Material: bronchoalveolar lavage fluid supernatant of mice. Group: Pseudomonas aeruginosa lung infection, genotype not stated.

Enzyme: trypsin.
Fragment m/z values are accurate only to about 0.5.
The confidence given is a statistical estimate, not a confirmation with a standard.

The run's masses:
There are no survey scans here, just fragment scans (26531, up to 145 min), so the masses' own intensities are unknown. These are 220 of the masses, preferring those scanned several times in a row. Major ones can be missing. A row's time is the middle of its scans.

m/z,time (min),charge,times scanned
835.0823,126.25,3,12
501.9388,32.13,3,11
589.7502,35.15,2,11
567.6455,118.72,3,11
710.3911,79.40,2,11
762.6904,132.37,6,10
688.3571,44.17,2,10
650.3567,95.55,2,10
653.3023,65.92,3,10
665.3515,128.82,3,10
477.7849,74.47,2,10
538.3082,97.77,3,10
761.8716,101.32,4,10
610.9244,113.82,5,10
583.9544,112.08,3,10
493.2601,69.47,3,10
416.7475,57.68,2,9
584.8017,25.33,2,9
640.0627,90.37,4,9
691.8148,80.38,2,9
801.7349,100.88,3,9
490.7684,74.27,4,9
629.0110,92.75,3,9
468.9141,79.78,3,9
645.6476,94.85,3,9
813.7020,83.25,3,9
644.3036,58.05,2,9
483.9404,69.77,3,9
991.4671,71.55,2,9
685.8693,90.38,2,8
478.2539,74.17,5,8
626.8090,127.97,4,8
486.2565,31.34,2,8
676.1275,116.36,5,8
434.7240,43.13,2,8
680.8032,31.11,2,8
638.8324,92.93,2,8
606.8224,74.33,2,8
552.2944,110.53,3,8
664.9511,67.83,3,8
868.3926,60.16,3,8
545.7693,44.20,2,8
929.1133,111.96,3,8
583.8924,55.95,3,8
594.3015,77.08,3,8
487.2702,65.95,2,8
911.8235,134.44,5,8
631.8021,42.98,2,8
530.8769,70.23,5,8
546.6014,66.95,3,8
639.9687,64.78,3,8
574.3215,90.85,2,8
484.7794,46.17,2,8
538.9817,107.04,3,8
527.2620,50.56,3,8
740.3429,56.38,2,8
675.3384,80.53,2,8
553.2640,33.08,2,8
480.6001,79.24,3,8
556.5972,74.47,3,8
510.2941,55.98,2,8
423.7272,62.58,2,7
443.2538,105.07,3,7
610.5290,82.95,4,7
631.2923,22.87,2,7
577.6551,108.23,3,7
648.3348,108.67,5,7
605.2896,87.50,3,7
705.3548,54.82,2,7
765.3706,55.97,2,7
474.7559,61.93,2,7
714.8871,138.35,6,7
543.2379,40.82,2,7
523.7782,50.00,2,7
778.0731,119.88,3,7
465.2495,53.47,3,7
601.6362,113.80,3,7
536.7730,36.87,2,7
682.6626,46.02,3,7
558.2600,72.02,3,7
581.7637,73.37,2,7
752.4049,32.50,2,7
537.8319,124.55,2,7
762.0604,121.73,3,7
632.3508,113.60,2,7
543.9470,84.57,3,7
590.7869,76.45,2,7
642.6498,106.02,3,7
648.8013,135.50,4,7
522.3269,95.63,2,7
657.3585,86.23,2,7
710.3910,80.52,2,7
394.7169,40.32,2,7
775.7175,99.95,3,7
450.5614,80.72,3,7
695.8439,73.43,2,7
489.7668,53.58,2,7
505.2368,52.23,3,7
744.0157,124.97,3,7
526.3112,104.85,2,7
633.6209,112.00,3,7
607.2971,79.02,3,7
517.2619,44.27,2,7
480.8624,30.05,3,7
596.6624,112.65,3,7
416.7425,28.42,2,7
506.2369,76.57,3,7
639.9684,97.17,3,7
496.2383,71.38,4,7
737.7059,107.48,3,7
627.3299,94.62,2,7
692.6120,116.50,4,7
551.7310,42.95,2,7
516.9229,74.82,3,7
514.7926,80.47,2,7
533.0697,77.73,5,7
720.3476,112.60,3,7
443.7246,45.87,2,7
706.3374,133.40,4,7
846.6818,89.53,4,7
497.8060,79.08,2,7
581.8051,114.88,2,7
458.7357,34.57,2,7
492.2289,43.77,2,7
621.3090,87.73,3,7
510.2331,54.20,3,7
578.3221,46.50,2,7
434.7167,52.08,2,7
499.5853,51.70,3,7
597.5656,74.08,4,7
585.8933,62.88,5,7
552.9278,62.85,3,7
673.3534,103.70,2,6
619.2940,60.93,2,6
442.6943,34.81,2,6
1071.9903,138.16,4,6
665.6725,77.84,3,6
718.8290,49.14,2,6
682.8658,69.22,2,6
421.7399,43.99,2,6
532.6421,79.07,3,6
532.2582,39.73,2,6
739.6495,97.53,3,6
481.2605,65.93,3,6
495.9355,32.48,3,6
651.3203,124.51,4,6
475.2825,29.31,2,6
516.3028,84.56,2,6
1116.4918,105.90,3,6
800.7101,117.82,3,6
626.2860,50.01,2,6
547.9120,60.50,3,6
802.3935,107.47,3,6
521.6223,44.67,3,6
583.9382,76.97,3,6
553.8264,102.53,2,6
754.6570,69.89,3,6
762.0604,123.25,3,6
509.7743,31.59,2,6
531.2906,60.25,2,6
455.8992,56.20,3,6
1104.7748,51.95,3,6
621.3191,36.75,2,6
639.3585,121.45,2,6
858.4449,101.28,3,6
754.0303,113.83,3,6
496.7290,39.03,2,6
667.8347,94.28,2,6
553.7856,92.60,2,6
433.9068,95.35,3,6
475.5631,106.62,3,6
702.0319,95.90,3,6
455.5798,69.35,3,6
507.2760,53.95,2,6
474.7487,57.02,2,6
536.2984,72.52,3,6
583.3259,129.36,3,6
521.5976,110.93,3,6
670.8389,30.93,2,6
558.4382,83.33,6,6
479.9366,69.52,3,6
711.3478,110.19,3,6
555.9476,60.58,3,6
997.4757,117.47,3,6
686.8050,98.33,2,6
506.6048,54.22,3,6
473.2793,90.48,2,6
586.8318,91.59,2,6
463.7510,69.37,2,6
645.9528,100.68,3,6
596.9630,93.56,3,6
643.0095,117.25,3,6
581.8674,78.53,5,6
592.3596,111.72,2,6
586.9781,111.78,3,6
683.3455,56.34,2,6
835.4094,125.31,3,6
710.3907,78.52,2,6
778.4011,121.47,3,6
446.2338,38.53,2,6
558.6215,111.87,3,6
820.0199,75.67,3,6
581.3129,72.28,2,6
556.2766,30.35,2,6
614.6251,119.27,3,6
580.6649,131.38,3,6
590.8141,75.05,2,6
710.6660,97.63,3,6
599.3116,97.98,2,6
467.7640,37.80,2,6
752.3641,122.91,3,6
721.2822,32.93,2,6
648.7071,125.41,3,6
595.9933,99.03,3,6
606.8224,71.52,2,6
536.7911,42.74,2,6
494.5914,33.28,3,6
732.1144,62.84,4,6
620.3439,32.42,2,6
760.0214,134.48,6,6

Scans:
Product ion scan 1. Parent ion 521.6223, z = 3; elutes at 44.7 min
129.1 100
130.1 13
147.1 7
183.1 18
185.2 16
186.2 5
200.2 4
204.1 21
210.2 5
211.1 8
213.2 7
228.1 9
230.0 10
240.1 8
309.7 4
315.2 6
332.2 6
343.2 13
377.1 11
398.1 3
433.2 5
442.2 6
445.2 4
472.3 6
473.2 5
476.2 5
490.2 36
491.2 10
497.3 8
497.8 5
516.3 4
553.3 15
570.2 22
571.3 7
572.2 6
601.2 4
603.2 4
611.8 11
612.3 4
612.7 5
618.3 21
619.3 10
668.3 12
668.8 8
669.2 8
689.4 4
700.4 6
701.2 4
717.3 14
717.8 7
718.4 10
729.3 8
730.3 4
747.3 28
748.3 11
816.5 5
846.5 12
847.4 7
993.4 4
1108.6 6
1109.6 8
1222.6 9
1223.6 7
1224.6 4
Fragment annotation:
mz,ion
147.1,y1 +K
204.1,y2 +G
332.2,y3 +Q
433.2,y4 +T
490.2,y5 +G
618.3,y6 +K
309.7,y6^2
747.3,y7 +E
846.5,y8 +V
993.4,y9 +F
497.3,y9^2
1108.6,y10 +D
1222.6,y11 +N
611.8,y11^2
668.3,y12^2 +I
717.8,y13^2 +V
228.1,b2 +KV
570.2,b5 +IND
717.3,b6 +F
816.5,b7 +V
129.1,y1-H2O
315.2,y3-NH3
472.3,y5-H2O
601.2,y6-NH3
729.3,y7-H2O
210.2,b2-H2O
211.1,b2-NH3
553.3,b5-NH3
200.2,a2
689.4,a6
491.2,y5+i
571.3,b5+i
619.3,y6+i
748.3,y7+i
847.4,y8+i
1223.6,y11+i
Ranking:
  KVINDFVEKGTQGK, 0.99

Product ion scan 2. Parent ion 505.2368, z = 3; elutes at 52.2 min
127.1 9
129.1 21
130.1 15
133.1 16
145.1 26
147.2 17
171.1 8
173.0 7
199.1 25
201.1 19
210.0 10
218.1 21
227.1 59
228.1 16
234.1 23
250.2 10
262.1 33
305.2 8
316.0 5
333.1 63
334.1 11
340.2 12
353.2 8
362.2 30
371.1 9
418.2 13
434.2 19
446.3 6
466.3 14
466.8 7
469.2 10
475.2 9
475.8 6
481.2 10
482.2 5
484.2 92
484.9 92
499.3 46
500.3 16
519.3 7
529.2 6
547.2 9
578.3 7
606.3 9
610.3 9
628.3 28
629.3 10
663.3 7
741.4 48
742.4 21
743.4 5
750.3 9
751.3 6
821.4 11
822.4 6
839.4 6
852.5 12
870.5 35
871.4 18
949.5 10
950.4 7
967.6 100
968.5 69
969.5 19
Fragment annotation:
mz,ion
147.2,y1 +K
218.1,y2 +A
305.2,y3 +S
362.2,y4 +G
499.3,y5 +H
250.2,y5^2
628.3,y6 +E
741.4,y7 +L
371.1,y7^2
870.5,y8 +E
967.6,y9 +P
484.2,y9^2
262.1,b2 +TC(+57.02)
434.2,b4 +GD
547.2,b5 +I
129.1,y1-H2O
201.1,y2-NH3
481.2,y5-H2O
610.3,y6-H2O
852.5,y8-H2O
475.2,y9-H2O^2
529.2,b5-H2O
234.1,a2
519.3,a5
500.3,y5+i
629.3,y6+i
742.4,y7+i
871.4,y8+i
968.5,y9+i
Ranking:
  TC(+57.02)GDIPELEHGSAK, 0.99

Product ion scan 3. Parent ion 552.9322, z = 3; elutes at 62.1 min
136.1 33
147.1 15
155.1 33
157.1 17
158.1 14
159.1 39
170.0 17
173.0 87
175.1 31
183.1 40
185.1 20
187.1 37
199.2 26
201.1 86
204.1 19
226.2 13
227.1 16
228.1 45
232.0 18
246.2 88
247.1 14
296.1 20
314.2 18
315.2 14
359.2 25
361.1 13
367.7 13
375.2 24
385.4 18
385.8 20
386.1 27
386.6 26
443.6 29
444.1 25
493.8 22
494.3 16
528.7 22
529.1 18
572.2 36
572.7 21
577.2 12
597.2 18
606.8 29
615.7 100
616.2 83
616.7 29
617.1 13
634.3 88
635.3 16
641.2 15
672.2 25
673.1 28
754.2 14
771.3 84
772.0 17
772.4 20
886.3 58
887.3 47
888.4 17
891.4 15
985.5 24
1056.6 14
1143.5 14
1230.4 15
Fragment annotation:
mz,ion
175.1,y1 +R
246.2,y2 +A
375.2,y3 +E
577.2,y5 +SD
634.3,y6 +G
771.3,y7 +H
886.3,y8 +D
528.7,y10^2 +AV
1143.5,y11 +S
572.2,y11^2
1230.4,y12 +S
615.7,y12^2
201.1,b2 +EA
314.2,b3 +L
157.1,y1-H2O
228.1,y2-H2O
606.8,y12-H2O^2
183.1,b2-H2O
173.0,a2
296.1,b3-H2O or y8^3
386.1,b8^2 or y7^2
443.6,y8^2 or b9^2
672.2,y13^2 or b7
635.3,y6+i
Ranking:
  EALLSSAVDHGSDEAR, 0.99

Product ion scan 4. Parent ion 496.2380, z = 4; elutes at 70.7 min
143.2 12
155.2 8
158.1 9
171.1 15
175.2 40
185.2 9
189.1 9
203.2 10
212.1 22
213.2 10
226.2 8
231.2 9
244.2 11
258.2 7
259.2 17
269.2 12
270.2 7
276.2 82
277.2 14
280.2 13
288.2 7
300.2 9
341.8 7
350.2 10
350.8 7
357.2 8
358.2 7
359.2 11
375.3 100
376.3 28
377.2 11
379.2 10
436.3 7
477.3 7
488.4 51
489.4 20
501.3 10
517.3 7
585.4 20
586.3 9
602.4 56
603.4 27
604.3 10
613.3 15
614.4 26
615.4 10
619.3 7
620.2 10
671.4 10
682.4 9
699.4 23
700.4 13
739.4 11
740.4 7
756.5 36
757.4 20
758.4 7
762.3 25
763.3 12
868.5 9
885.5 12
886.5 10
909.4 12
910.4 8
Fragment annotation:
mz,ion
175.2,y1 +R
276.2,y2 +T
375.3,y3 +V
488.4,y4 +L
602.4,y5 +N
699.4,y6 +P
350.2,y6^2
756.5,y7 +G
885.5,y8 +E
143.2,b2 +AA
501.3,b5 +DKD
762.3,b7 +TC(+57.02)
909.4,b8 +F
158.1,y1-NH3
259.2,y2-NH3
868.5,y8-NH3
585.4,y5-NH3 or b6-NH3
376.3,y3+i
489.4,y4+i
603.4,y5+i
700.4,y6+i
757.4,y7+i
763.3,b7+i
910.4,b8+i
Ranking:
  AADKDTC(+57.02)FSTEGPNLVTR, 0.99

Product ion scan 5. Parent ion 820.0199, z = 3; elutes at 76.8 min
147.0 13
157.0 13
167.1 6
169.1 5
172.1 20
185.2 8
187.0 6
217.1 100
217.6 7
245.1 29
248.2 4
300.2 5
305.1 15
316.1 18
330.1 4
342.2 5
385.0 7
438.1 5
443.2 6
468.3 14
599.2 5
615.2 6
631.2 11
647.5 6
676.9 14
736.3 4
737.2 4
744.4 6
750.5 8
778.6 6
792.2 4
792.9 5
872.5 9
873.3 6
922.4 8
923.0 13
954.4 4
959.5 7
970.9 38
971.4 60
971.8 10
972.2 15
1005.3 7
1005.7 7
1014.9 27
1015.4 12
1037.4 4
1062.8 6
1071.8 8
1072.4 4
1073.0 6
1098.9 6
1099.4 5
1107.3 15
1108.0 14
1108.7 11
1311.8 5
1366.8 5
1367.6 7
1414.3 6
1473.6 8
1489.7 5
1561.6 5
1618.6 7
Fragment annotation:
mz,ion
147.0,y1 +K
248.2,y2 +T
305.1,y3 +G
468.3,y4 +Y
631.2,y5 +Y
744.4,y6 +L
872.5,y8 +GA
959.5,y9 +S
1618.6,y14
922.4,y16^2 +PQ
971.4,y17^2 +P
1014.9,y18^2 +S
676.9,y18^3
1071.8,y19^2 +D
1107.3,y20^2 +A
245.1,b2 +ML
316.1,b3 +A
615.2,b6 +DSP
750.5,b13^2
1062.8,y19-H2O^2
217.1,a2
Ranking:
  MLADSPPQDHSC(+57.02)C(+57.02)SGALYYGTK, 0.99

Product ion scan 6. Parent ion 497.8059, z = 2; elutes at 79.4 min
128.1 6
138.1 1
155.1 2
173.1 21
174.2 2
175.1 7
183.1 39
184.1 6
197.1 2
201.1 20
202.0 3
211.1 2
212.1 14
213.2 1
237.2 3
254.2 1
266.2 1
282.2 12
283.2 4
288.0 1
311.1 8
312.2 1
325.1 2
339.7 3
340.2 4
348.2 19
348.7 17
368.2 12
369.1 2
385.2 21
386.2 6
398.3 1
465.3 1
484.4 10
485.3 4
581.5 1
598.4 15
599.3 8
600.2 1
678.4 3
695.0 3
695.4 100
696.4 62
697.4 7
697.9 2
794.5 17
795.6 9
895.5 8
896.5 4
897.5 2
Fragment annotation:
mz,ion
175.1,y1 +R
385.2,y3 +PI
484.4,y4 +V
598.4,y5 +N
695.4,y6 +P
348.2,y6^2
794.5,y7 +V
895.5,y8 +T
201.1,b2 +VT
368.2,y3-NH3
678.4,y6-NH3
183.1,b2-H2O
282.2,b3-H2O
173.1,a2
369.1,y3-NH3+i
386.2,y3+i
485.3,y4+i
599.3,y5+i
795.6,y7+i
896.5,y8+i
Ranking:
  VTVPNVPIR, 0.99

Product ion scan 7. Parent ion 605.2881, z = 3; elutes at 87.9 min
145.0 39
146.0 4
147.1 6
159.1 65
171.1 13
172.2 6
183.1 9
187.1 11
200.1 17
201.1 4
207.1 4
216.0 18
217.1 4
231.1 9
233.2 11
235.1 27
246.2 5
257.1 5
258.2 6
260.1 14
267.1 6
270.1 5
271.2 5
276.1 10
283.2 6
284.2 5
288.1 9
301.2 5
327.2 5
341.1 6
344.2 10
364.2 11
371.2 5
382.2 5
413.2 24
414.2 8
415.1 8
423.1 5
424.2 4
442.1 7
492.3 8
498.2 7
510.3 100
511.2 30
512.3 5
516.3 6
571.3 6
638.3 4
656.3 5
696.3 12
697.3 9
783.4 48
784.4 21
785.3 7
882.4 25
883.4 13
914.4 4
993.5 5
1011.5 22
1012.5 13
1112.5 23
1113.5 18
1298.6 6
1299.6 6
Fragment annotation:
mz,ion
147.1,y1 +K
276.1,y2 +E
413.2,y3 +H
207.1,y3^2
510.3,y4 +P
696.3,y5 +W
783.4,y6 +S
882.4,y7 +V
1011.5,y8 +E
1112.5,y9 +T
1298.6,y10 +W
145.0,b2 +SG
216.0,b3 +A
344.2,b4 +Q
415.1,b5 +A
516.3,b6 +T
258.2,y2-H2O
492.3,y4-H2O
993.5,y8-H2O
327.2,b4-NH3
498.2,b6-H2O
914.4,b9-H2O
159.1,immonium W
414.2,y3+i
511.2,y4+i
784.4,y6+i
883.4,y7+i
1012.5,y8+i
1113.5,y9+i
Ranking:
  SGAQATWTEVSWPHEK, 0.99

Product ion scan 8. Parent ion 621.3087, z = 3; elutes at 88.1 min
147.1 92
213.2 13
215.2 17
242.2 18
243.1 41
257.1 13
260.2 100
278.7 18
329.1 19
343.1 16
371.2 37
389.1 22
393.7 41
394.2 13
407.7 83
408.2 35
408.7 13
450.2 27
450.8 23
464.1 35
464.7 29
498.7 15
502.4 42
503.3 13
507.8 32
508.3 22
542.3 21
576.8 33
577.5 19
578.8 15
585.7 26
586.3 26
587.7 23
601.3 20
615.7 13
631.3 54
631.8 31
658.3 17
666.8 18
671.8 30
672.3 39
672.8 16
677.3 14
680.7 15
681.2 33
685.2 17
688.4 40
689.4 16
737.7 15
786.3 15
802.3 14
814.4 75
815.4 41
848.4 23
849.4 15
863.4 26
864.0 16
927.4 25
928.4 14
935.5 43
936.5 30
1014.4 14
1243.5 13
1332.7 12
Fragment annotation:
mz,ion
147.1,y1 +K
260.2,y2 +L
389.1,y3 +E
502.4,y4 +L
601.3,y5 +V
688.4,y6 +S
848.4,y7 +C(+57.02)
935.5,y8 +S
863.4,y14^2
278.7,b4^2
685.2,b5 +E
343.1,b5^2
814.4,b6 +E
407.7,b6^2
927.4,b7 +L
464.1,b7^2
1014.4,b8 +S
507.8,b8^2
587.7,b9^2 +C(+57.02)
631.3,b10^2 +S
681.2,b11^2 +V
737.7,b12^2 +L
802.3,b13^2 +E
242.2,y2-H2O
371.2,y3-H2O
498.7,b8-H2O^2
578.8,b9-H2O^2
1243.5,b10-H2O
671.8,b11-H2O^2
257.1,a2
786.3,a6
503.3,y4+i
689.4,y6+i
815.4,b6+i
849.4,y7+i
928.4,b7+i
936.5,y8+i
Ranking:
  HFRDEELSC(+57.02)SVLELK, 0.99

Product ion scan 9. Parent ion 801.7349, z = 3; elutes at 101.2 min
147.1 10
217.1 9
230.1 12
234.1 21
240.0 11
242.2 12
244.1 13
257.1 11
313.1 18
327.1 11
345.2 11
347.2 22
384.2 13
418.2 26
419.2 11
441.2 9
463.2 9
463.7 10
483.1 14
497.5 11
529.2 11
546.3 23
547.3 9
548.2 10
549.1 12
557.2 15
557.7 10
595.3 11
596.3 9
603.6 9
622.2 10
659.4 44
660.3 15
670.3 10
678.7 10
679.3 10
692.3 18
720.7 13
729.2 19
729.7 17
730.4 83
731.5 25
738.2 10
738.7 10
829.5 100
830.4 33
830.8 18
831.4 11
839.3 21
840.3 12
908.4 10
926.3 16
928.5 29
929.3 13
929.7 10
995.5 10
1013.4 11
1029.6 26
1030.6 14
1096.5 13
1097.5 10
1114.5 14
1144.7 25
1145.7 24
Fragment annotation:
mz,ion
147.1,y1 +K
234.1,y2 +S
347.2,y3 +L
418.2,y4 +A
546.3,y5 +Q
659.4,y6 +L
730.4,y7 +A
829.5,y8 +V
928.5,y9 +V
1029.6,y10 +T
1144.7,y11 +D
257.1,b2 +QQ
595.3,b5 +NSH
738.2,b14^2
217.1,y2-NH3
529.2,y5-NH3
240.0,b2-NH3
441.2,b4-NH3
692.3,b7-NH3
839.3,b8-NH3
1013.4,b10-NH3
557.2,b11-H2O^2
547.3,y5+i
660.3,y6+i
731.5,y7+i
830.4,y8+i
840.3,b8-NH3+i
1030.6,y10+i
Ranking:
  QQNSHGGFSSTQDTVVALQALSK, 0.99

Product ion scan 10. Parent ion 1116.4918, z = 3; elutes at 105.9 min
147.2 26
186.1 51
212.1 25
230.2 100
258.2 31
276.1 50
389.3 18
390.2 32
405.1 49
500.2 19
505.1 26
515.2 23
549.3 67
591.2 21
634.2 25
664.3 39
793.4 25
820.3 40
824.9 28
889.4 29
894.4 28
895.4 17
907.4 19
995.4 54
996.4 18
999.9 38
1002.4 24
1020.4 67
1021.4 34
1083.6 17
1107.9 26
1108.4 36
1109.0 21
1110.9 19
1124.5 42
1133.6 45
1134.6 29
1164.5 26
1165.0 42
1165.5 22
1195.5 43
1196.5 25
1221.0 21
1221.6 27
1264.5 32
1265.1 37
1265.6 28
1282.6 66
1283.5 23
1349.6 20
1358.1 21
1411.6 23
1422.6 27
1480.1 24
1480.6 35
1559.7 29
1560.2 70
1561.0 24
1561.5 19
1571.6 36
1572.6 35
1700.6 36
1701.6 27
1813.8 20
Fragment annotation:
mz,ion
147.2,y1 +K
276.1,y2 +E
389.3,y3 +I
549.3,y4 +C(+57.02)
664.3,y5 +D
793.4,y6 +E
894.4,y7 +T
995.4,y8 +T
1124.5,y9 +E
1195.5,y10 +A
1282.6,y11 +S
1411.6,y12 +E
1571.6,y13 +C(+57.02)
1700.6,y14 +E
1813.8,y15 +I
999.9,y17^2 +GK
1108.4,y19^2 +SE
1165.0,y20^2 +I
1221.0,y21^2 +I
1264.5,y22^2 +S
1358.1,y23^2 +W
1559.7,y26^2 +C(+57.02)DE
230.2,b2 +TK
390.2,b3 +C(+57.02)
505.1,b4 +D
634.2,b5 +E
820.3,b6 +W
1020.4,b8 +SI
1133.6,b9 +I
1349.6,b11 +SE
1480.6,b25^2
212.1,b2-H2O
1002.4,b8-H2O
889.4,b7-H2O or b15^2
907.4,b7 or y15^2
1110.9,precursor-H2O^3
895.4,y7+i
996.4,y8+i
1021.4,b8+i
1134.6,b9+i
1196.5,y10+i
1283.5,y11+i
1572.6,y13+i
1701.6,y14+i
Ranking:
  TKC(+57.02)DEWSIISEGKIEC(+57.02)ESAETTEDC(+57.02)IEK, 0.99

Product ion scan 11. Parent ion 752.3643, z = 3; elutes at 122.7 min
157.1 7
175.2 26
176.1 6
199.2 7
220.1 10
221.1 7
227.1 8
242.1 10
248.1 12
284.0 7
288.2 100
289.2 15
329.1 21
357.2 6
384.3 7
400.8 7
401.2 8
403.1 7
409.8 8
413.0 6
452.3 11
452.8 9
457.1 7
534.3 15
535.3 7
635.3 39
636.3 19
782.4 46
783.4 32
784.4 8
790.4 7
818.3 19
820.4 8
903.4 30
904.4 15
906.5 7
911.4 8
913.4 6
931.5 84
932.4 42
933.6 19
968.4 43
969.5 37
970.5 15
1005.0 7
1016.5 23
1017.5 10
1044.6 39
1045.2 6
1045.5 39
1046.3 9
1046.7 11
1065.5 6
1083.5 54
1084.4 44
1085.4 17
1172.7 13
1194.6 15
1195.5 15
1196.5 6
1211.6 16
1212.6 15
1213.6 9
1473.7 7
Fragment annotation:
mz,ion
175.2,y1 +R
288.2,y2 +L
403.1,y3 +D
534.3,y4 +M
635.3,y5 +T
782.4,y6 +F
911.4,y7 +E
968.4,y8 +G
1083.5,y9 +D
1211.6,y10 +Q
820.4,y14^2
248.1,b2 +C(+57.02)S
818.3,b7
409.8,b7^2
931.5,b8 +L
1044.6,b9 +L
1172.7,b10 +Q
1473.7,b13 +DGE
157.1,y1-H2O
1065.5,y9-H2O
329.1,b3-H2O
913.4,b8-H2O
220.1,a2
790.4,a7
903.4,a8
535.3,y4+i
636.3,y5+i
932.4,b8+i
1084.4,y9+i
1212.6,y10+i
Ranking:
  C(+57.02)SVIRDSLLQDGEFTMDLR, 0.99

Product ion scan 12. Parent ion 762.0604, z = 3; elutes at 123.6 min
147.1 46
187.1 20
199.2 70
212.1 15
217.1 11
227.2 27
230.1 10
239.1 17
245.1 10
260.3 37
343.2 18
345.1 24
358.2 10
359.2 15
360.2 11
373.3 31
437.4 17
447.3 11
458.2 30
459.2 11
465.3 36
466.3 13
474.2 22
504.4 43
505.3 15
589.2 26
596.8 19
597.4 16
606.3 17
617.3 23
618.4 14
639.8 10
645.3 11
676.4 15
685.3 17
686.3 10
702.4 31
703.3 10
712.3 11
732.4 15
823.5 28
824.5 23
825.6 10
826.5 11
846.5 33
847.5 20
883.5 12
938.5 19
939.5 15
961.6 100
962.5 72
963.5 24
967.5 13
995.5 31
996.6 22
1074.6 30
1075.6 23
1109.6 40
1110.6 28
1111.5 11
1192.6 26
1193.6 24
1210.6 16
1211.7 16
Fragment annotation:
mz,ion
147.1,y1 +K
260.3,y2 +I
373.3,y3 +L
504.4,y4 +M
617.3,y5 +I
732.4,y6 +D
846.5,y7 +N
961.6,y8 +D
1074.6,y9 +L
645.3,y11^2 +NT
227.2,b2 +II
465.3,b4 +TH
676.4,b6 +PN
823.5,b7 +F
938.5,b8 +N(+0.98)
995.5,b9 +G
1109.6,b10 +N
1210.6,b11 +T
447.3,b4-H2O
1192.6,b11-H2O
596.8,b11-H2O^2
199.2,a2
437.4,a4
967.5,a9
466.3,b4+i
505.3,y4+i
847.5,y7+i
962.5,y8+i
996.6,b9+i
1075.6,y9+i
1110.6,b10+i
1193.6,b11-H2O+i
Ranking:
  IITHPNFN(+0.98)GNTLDNDIMLIK, 0.95

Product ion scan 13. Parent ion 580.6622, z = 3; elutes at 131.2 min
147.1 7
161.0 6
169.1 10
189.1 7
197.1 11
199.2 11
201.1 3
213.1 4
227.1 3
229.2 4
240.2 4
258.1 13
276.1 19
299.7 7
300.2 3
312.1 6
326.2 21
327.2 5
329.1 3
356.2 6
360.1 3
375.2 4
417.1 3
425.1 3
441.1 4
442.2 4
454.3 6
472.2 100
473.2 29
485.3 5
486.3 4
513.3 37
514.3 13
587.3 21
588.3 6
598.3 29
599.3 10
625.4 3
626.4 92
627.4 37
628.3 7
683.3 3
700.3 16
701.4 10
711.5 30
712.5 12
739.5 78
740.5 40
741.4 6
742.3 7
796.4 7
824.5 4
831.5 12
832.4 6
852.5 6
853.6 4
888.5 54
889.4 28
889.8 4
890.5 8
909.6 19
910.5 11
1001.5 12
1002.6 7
Fragment annotation:
mz,ion
147.1,y1 +K
276.1,y2 +E
375.2,y3 +V
472.2,y4 +P
587.3,y5 +D
700.3,y6 +L
831.5,y7 +M
888.5,y8 +G
1001.5,y9 +L
329.1,b3 +GRD
513.3,b5 +LA
626.4,b6 +I
739.5,b7 +L
852.5,b8 +L
909.6,b9 +G
258.1,y2-H2O
454.3,y4-H2O
197.1,b2-NH3
312.1,b3-NH3
485.3,a5
598.3,a6
711.5,a7
473.2,y4+i
514.3,b5+i
588.3,y5+i
627.4,b6+i
701.4,y6+i
740.5,b7+i
832.4,y7+i
853.6,b8+i
889.4,y8+i
910.5,b9+i
1002.6,y9+i
Ranking:
  GRDLAILLGMLDPVEK, 0.99

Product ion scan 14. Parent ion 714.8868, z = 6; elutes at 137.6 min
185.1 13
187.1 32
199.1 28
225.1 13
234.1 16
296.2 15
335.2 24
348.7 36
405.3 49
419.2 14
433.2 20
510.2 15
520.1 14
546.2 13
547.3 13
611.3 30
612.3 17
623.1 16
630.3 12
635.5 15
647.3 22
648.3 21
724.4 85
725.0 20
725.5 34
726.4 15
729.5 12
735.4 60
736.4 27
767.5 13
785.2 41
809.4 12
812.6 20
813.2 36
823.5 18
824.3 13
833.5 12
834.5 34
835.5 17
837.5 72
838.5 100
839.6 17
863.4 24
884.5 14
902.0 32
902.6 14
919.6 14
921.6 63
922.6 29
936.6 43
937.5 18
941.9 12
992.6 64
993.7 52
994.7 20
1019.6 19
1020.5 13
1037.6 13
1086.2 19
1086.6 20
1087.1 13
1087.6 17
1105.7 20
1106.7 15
Fragment annotation:
mz,ion
234.1,y2 +SK
335.2,y3 +T
547.3,y5 +VL
735.4,y7 +ST
834.5,y8 +V
921.6,y9 +S
992.6,y10 +A
1105.7,y11 +L
1086.2,y21^2
611.3,b5
724.4,b6 +L
837.5,b7 +L
419.2,b7^2
936.6,b8 +V
433.2,b4-H2O
1019.6,b9-H2O
199.1,a2
1037.6,b9 or y20^2
736.4,y7+i
835.5,y8+i
922.6,y9+i
937.5,b8+i
1020.5,b9-H2O+i
1106.7,y11+i
Ranking:
  LLSHC(+57.02)LLVTLASHHPADFTPAVHASLDKFLASVSTVLTSK, 0.50
  LLSHC(+57.02)LLVTLASHHPADFTPAVHASLDKFIASVSTVLTSK, 0.50
Mass alone cannot separate the I and L versions.

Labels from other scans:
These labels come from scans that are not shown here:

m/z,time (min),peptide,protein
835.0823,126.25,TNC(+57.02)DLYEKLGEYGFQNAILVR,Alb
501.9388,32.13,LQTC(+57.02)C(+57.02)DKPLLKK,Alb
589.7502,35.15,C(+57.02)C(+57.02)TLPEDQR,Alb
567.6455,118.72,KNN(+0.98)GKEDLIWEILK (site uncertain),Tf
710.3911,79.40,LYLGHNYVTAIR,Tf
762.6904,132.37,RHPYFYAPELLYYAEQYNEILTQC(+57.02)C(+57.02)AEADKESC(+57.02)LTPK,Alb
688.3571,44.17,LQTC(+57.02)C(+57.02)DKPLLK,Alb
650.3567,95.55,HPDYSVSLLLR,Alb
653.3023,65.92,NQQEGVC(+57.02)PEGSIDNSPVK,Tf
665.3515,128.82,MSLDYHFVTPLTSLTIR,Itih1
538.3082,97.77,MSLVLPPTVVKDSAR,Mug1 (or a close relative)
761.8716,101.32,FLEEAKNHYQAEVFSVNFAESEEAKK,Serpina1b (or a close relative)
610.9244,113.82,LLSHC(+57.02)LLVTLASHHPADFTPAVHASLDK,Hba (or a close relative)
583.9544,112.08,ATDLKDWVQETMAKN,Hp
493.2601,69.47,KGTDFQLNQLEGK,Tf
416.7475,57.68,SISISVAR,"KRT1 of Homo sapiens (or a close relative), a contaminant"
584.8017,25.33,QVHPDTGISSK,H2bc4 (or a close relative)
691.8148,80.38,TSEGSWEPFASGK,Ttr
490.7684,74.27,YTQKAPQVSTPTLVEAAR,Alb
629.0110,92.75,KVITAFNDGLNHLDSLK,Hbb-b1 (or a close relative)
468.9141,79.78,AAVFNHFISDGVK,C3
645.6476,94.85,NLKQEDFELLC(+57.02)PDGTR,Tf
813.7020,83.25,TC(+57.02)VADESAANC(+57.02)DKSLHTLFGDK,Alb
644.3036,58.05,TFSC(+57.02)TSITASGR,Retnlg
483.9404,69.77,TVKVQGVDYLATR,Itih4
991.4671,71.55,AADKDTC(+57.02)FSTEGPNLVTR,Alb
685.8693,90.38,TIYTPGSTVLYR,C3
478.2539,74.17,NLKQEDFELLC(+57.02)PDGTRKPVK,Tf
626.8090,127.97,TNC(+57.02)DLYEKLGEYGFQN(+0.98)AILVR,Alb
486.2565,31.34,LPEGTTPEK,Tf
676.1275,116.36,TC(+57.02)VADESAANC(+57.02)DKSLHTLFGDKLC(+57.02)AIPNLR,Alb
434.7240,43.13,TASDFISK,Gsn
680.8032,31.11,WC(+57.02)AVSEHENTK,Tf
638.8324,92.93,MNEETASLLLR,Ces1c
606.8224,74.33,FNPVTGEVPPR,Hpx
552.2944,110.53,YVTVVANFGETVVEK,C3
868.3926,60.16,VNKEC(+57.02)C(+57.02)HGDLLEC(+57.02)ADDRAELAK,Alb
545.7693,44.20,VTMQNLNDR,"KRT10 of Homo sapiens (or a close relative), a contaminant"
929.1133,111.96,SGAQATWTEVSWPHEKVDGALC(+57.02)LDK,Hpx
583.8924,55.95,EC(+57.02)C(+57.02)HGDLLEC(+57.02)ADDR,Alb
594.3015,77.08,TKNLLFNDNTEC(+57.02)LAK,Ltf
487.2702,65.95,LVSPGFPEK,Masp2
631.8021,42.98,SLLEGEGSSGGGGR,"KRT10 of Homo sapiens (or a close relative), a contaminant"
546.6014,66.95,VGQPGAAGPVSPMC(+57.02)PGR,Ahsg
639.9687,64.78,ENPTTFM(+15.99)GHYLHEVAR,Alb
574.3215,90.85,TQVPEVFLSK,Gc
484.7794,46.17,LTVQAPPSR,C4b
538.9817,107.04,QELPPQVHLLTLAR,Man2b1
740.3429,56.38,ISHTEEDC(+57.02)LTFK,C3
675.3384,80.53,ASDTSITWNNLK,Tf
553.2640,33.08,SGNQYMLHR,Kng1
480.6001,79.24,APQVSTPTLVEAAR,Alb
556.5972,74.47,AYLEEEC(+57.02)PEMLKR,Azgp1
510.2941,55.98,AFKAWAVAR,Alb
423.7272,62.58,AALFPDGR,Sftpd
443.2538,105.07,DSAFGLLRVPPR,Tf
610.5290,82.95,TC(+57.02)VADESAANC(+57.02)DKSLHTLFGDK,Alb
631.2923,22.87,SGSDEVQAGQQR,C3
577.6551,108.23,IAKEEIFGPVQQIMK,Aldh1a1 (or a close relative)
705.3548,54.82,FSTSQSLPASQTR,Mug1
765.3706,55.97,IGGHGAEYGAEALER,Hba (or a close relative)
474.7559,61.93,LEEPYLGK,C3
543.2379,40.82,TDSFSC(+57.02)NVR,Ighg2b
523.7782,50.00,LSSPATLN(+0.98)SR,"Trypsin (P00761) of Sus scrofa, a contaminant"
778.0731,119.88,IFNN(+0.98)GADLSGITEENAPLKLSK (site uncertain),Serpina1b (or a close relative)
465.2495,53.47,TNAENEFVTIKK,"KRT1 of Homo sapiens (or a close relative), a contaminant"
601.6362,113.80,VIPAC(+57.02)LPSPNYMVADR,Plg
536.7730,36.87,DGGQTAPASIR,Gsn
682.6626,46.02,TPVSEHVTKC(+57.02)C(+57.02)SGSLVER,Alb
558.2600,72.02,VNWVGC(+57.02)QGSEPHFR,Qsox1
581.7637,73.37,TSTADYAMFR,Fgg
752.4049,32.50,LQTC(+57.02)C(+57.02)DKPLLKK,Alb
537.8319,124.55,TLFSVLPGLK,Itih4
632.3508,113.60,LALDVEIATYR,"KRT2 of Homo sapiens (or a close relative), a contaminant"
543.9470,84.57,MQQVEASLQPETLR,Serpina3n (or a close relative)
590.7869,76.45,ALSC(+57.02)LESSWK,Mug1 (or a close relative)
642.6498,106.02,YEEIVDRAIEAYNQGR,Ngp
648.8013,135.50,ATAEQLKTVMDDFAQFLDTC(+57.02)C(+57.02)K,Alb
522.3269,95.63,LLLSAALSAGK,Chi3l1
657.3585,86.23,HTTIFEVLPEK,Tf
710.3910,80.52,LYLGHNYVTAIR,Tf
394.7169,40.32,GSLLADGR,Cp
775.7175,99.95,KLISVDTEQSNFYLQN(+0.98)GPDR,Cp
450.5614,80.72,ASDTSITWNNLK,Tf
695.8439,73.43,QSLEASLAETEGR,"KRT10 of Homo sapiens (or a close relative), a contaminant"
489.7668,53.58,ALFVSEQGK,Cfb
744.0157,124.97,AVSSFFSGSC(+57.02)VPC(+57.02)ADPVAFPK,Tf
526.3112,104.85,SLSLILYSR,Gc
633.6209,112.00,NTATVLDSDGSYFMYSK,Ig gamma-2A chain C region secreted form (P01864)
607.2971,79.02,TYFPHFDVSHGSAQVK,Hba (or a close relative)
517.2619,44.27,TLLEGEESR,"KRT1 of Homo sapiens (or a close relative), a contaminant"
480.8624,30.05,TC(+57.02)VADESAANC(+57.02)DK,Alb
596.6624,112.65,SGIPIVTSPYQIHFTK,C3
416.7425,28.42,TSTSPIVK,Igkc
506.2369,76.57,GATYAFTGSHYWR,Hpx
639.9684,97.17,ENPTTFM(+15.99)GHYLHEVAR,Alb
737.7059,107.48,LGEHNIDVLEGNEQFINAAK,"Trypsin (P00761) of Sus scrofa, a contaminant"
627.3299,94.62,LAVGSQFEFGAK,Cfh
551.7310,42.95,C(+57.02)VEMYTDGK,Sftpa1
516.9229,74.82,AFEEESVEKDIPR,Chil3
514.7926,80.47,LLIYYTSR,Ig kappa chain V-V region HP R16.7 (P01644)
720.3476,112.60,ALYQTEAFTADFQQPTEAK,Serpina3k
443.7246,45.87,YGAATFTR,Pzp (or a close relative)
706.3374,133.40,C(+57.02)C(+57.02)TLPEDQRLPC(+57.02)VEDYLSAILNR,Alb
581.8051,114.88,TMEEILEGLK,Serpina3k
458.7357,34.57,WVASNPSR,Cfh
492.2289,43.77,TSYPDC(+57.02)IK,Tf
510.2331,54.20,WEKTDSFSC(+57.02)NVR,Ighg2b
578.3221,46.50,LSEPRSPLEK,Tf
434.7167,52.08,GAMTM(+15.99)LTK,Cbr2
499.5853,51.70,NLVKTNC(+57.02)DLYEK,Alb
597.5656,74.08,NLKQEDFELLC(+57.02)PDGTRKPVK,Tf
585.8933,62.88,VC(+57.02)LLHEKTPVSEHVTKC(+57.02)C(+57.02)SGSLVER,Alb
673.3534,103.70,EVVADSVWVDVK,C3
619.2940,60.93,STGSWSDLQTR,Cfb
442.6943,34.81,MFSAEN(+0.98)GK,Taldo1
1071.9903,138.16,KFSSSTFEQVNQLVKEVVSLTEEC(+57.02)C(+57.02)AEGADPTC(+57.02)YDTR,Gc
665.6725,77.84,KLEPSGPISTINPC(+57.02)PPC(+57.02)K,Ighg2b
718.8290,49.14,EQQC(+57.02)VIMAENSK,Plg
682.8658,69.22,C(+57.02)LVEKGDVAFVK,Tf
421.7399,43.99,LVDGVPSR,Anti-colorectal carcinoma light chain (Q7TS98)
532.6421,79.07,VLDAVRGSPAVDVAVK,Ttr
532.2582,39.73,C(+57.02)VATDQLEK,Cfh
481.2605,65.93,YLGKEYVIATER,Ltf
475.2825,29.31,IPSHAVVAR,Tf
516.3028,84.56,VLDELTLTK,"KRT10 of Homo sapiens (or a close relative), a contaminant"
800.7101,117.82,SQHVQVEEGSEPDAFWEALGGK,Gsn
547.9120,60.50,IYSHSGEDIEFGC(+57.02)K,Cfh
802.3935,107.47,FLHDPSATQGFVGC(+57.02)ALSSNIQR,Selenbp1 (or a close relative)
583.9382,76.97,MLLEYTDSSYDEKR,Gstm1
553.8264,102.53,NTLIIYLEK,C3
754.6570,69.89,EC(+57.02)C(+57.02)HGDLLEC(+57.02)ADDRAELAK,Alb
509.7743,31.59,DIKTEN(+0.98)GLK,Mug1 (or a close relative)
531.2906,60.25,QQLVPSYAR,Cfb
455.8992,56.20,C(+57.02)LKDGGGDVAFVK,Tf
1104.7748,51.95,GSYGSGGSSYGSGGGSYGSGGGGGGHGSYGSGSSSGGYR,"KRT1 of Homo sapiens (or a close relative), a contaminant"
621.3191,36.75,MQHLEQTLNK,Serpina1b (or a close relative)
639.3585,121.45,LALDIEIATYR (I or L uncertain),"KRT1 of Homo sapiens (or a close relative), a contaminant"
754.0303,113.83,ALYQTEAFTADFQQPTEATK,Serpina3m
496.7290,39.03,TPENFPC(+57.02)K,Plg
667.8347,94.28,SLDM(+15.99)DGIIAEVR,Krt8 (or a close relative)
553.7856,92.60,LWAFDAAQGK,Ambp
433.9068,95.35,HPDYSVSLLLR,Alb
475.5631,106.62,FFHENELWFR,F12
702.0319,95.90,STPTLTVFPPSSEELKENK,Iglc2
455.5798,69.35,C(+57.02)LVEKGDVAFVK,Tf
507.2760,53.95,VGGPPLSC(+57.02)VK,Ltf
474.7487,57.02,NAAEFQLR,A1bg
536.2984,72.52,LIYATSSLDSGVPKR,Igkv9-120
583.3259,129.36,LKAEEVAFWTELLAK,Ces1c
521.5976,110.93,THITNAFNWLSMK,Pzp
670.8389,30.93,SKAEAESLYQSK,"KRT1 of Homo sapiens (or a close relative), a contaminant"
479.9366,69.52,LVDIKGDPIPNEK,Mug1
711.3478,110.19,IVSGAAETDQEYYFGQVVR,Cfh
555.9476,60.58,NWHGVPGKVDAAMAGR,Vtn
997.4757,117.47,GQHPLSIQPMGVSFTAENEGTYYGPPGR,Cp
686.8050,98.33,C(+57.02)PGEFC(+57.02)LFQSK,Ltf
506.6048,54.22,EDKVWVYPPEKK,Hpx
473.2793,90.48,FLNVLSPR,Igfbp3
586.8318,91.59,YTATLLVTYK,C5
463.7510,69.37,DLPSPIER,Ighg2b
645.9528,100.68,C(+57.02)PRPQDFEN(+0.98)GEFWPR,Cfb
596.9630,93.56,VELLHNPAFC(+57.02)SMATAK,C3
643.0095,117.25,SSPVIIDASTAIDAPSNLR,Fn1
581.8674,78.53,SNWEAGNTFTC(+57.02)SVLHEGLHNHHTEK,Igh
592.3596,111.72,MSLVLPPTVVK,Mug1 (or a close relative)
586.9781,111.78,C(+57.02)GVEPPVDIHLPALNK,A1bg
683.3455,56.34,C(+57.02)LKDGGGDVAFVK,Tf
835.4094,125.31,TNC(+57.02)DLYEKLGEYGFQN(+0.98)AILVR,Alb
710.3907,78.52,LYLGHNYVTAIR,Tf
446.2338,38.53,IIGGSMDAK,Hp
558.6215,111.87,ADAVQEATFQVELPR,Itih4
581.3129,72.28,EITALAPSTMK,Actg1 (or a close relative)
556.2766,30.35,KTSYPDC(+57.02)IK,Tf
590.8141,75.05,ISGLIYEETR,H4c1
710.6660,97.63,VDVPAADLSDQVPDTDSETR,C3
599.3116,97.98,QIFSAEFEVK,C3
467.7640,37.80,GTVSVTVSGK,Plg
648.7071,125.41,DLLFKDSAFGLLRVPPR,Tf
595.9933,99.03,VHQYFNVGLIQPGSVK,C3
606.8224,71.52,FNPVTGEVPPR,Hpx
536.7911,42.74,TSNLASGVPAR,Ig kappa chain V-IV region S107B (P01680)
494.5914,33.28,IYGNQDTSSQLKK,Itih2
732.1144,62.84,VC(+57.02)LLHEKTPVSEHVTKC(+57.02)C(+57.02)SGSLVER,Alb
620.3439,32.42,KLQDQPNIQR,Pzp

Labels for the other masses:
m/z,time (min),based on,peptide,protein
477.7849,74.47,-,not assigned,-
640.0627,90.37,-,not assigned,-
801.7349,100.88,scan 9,QQNSHGGFSSTQDTVVALQALSK,Pzp
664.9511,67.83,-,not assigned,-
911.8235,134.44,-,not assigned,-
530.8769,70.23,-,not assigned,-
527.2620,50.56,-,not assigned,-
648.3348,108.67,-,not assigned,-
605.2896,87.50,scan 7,SGAQATWTEVSWPHEK,Hpx
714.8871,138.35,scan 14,LLSHC(+57.02)LLVTLASHHPADFTPAVHASLDKFLASVSTVLTSK (I or L uncertain),Hba (or a close relative)
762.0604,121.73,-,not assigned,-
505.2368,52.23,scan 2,TC(+57.02)GDIPELEHGSAK,Cfh
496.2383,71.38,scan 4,AADKDTC(+57.02)FSTEGPNLVTR,Alb
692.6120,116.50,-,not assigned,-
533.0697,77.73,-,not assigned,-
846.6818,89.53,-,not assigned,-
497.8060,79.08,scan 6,VTVPNVPIR,Adipoq
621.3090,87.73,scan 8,HFRDEELSC(+57.02)SVLELK,Serpina3m (or a close relative)
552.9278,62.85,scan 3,EALLSSAVDHGSDEAR,Cct2
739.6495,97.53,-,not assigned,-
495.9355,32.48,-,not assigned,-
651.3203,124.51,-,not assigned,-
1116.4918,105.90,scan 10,TKC(+57.02)DEWSIISEGKIEC(+57.02)ESAETTEDC(+57.02)IEK,Tf
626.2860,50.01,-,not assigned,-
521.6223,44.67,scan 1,KVINDFVEKGTQGK,Serpina1b (or a close relative)
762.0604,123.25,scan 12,IITHPNFN(+0.98)GNTLDNDIMLIK,"Trypsin (P00761) of Sus scrofa, a contaminant"
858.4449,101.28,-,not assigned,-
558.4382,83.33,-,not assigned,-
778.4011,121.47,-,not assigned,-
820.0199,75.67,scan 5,MLADSPPQDHSC(+57.02)C(+57.02)SGALYYGTK,Itih2
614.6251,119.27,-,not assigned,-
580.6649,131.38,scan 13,GRDLAILLGMLDPVEK,Prdx6
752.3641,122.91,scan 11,C(+57.02)SVIRDSLLQDGEFTMDLR,Pfn1
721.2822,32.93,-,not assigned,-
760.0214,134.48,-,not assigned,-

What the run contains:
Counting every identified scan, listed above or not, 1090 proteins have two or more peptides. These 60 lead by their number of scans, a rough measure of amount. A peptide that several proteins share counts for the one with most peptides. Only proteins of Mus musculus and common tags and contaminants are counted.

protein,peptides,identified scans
"Albumin (Alb, P07724)",120,2542
"Serotransferrin (Tf, Q921I1)",100,751
"Complement C3 (C3, P01027)",136,621
"Pregnancy zone protein (Pzp, Q61838)",83,335
"Alpha-1-antitrypsin 1-2 (Serpina1b, P22599)",34,260
"Vitamin D-binding protein (Gc, P21614)",51,256
"Murinoglobulin-1 (Mug1, P28665)",81,252
"Plasminogen (Plg, P20918)",82,238
"Lactotransferrin (Ltf, P08071)",76,220
"Complement factor H (Cfh, P06909)",83,198
"Alpha-1-antitrypsin 1-1 (Serpina1a, P07758)",12,189
"Hemopexin (Hpx, Q91X72)",41,187
"Immunoglobulin heavy constant gamma 2B (Ighg2b, P01867)",20,185
"Ceruloplasmin (Cp, Q61147)",77,179
"Actin, cytoplasmic 2 (Actg1, P63260) (or a close relative)",35,172
"Keratin, type II cytoskeletal 1 (KRT1, P04264, Homo sapiens), a common contaminant",62,167
"Kininogen-1 (Kng1, O08677)",35,147
"Fibronectin (Fn1, P11276)",72,138
"Inter alpha-trypsin inhibitor, heavy chain 4 (Itih4, A6X935)",50,137
"Serine protease inhibitor A3N (Serpina3n, Q91WP6)",28,135
"Hemoglobin subunit alpha (Hba, P01942)",14,130
"Gelsolin (Gsn, P13020)",45,127
"Keratin, type I cytoskeletal 10 (KRT10, P13645, Homo sapiens), a common contaminant",34,122
"Alpha-2-HS-glycoprotein (Ahsg, P29699)",16,110
"Complement C5 (C5, P06684)",60,109
"Hemoglobin subunit beta-1 (Hbb-b1, P02088)",14,106
"Complement C4-B (C4b, P01029)",58,101
"Complement factor B (Cfb, P04186)",46,100
"Chitinase-3-like protein 1 (Chi3l1, Q61362)",35,97
"Keratin, type I cytoskeletal 9 (KRT9, P35527, Homo sapiens), a common contaminant",29,97
"Haptoglobin (Hp, Q61646)",19,97
"Fibrinogen beta chain (Fgb, Q8K0E8)",42,95
"If kappa light chain (Igkc, A2NHM3)",27,89
"Inter-alpha-trypsin inhibitor heavy chain H1 (Itih1, Q61702)",34,87
"Myosin-9 (Myh9, Q8VDD5)",70,86
"Methanethiol oxidase (Selenbp1, P17563)",36,86
"Prothrombin (F2, P19221)",44,85
"Beta-2-glycoprotein 1 (Apoh, Q01339)",27,85
"Carboxylesterase 1C (Ces1c, P23953)",23,79
"Filamin-A (Flna, Q8BTM8)",59,77
"Aldehyde dehydrogenase 1A1 (Aldh1a1, P24549)",36,76
"Serine protease inhibitor A3M (Serpina3m, Q03734)",24,76
"Keratin, type II cytoskeletal 2 epidermal (KRT2, P35908, Homo sapiens), a common contaminant",38,75
"Inhibitor of carbonic anhydrase (Inhca, Q9DBD0)",39,72
"Pulmonary surfactant-associated protein A (Sftpa1, P35242)",10,72
"Alpha-1-antitrypsin 1-4 (Serpina1d, Q00897)",13,71
"Tubulin beta-4B chain (Tubb4b, P68372)",21,68
"Protein S100-A9 (S100a9, P31725)",9,67
Ig gamma-2A chain C region secreted form (P01864),11,66
"Plectin (Plec, Q9QXS1)",57,65
"Fibrinogen gamma chain (Fgg, Q8VCM7)",28,65
"Neutrophil gelatinase-associated lipocalin (Lcn2, P11672)",11,63
"Pyruvate kinase PKM (Pkm, P52480)",36,60
"Fibrinogen alpha chain (Fga, E9PV24)",36,59
"Apolipoprotein A-I (Apoa1, Q00623)",30,59
"Antithrombin-III (Serpinc1, P32261)",29,59
"Inter-alpha-trypsin inhibitor heavy chain H2 (Itih2, Q61703)",28,59
"Annexin A1 (Anxa1, P10107)",34,58
"Afamin (Afm, O89020)",28,58
"Histone H2B type 1-C/E/G (H2bc4, Q6ZWY9) (or a close relative)",12,58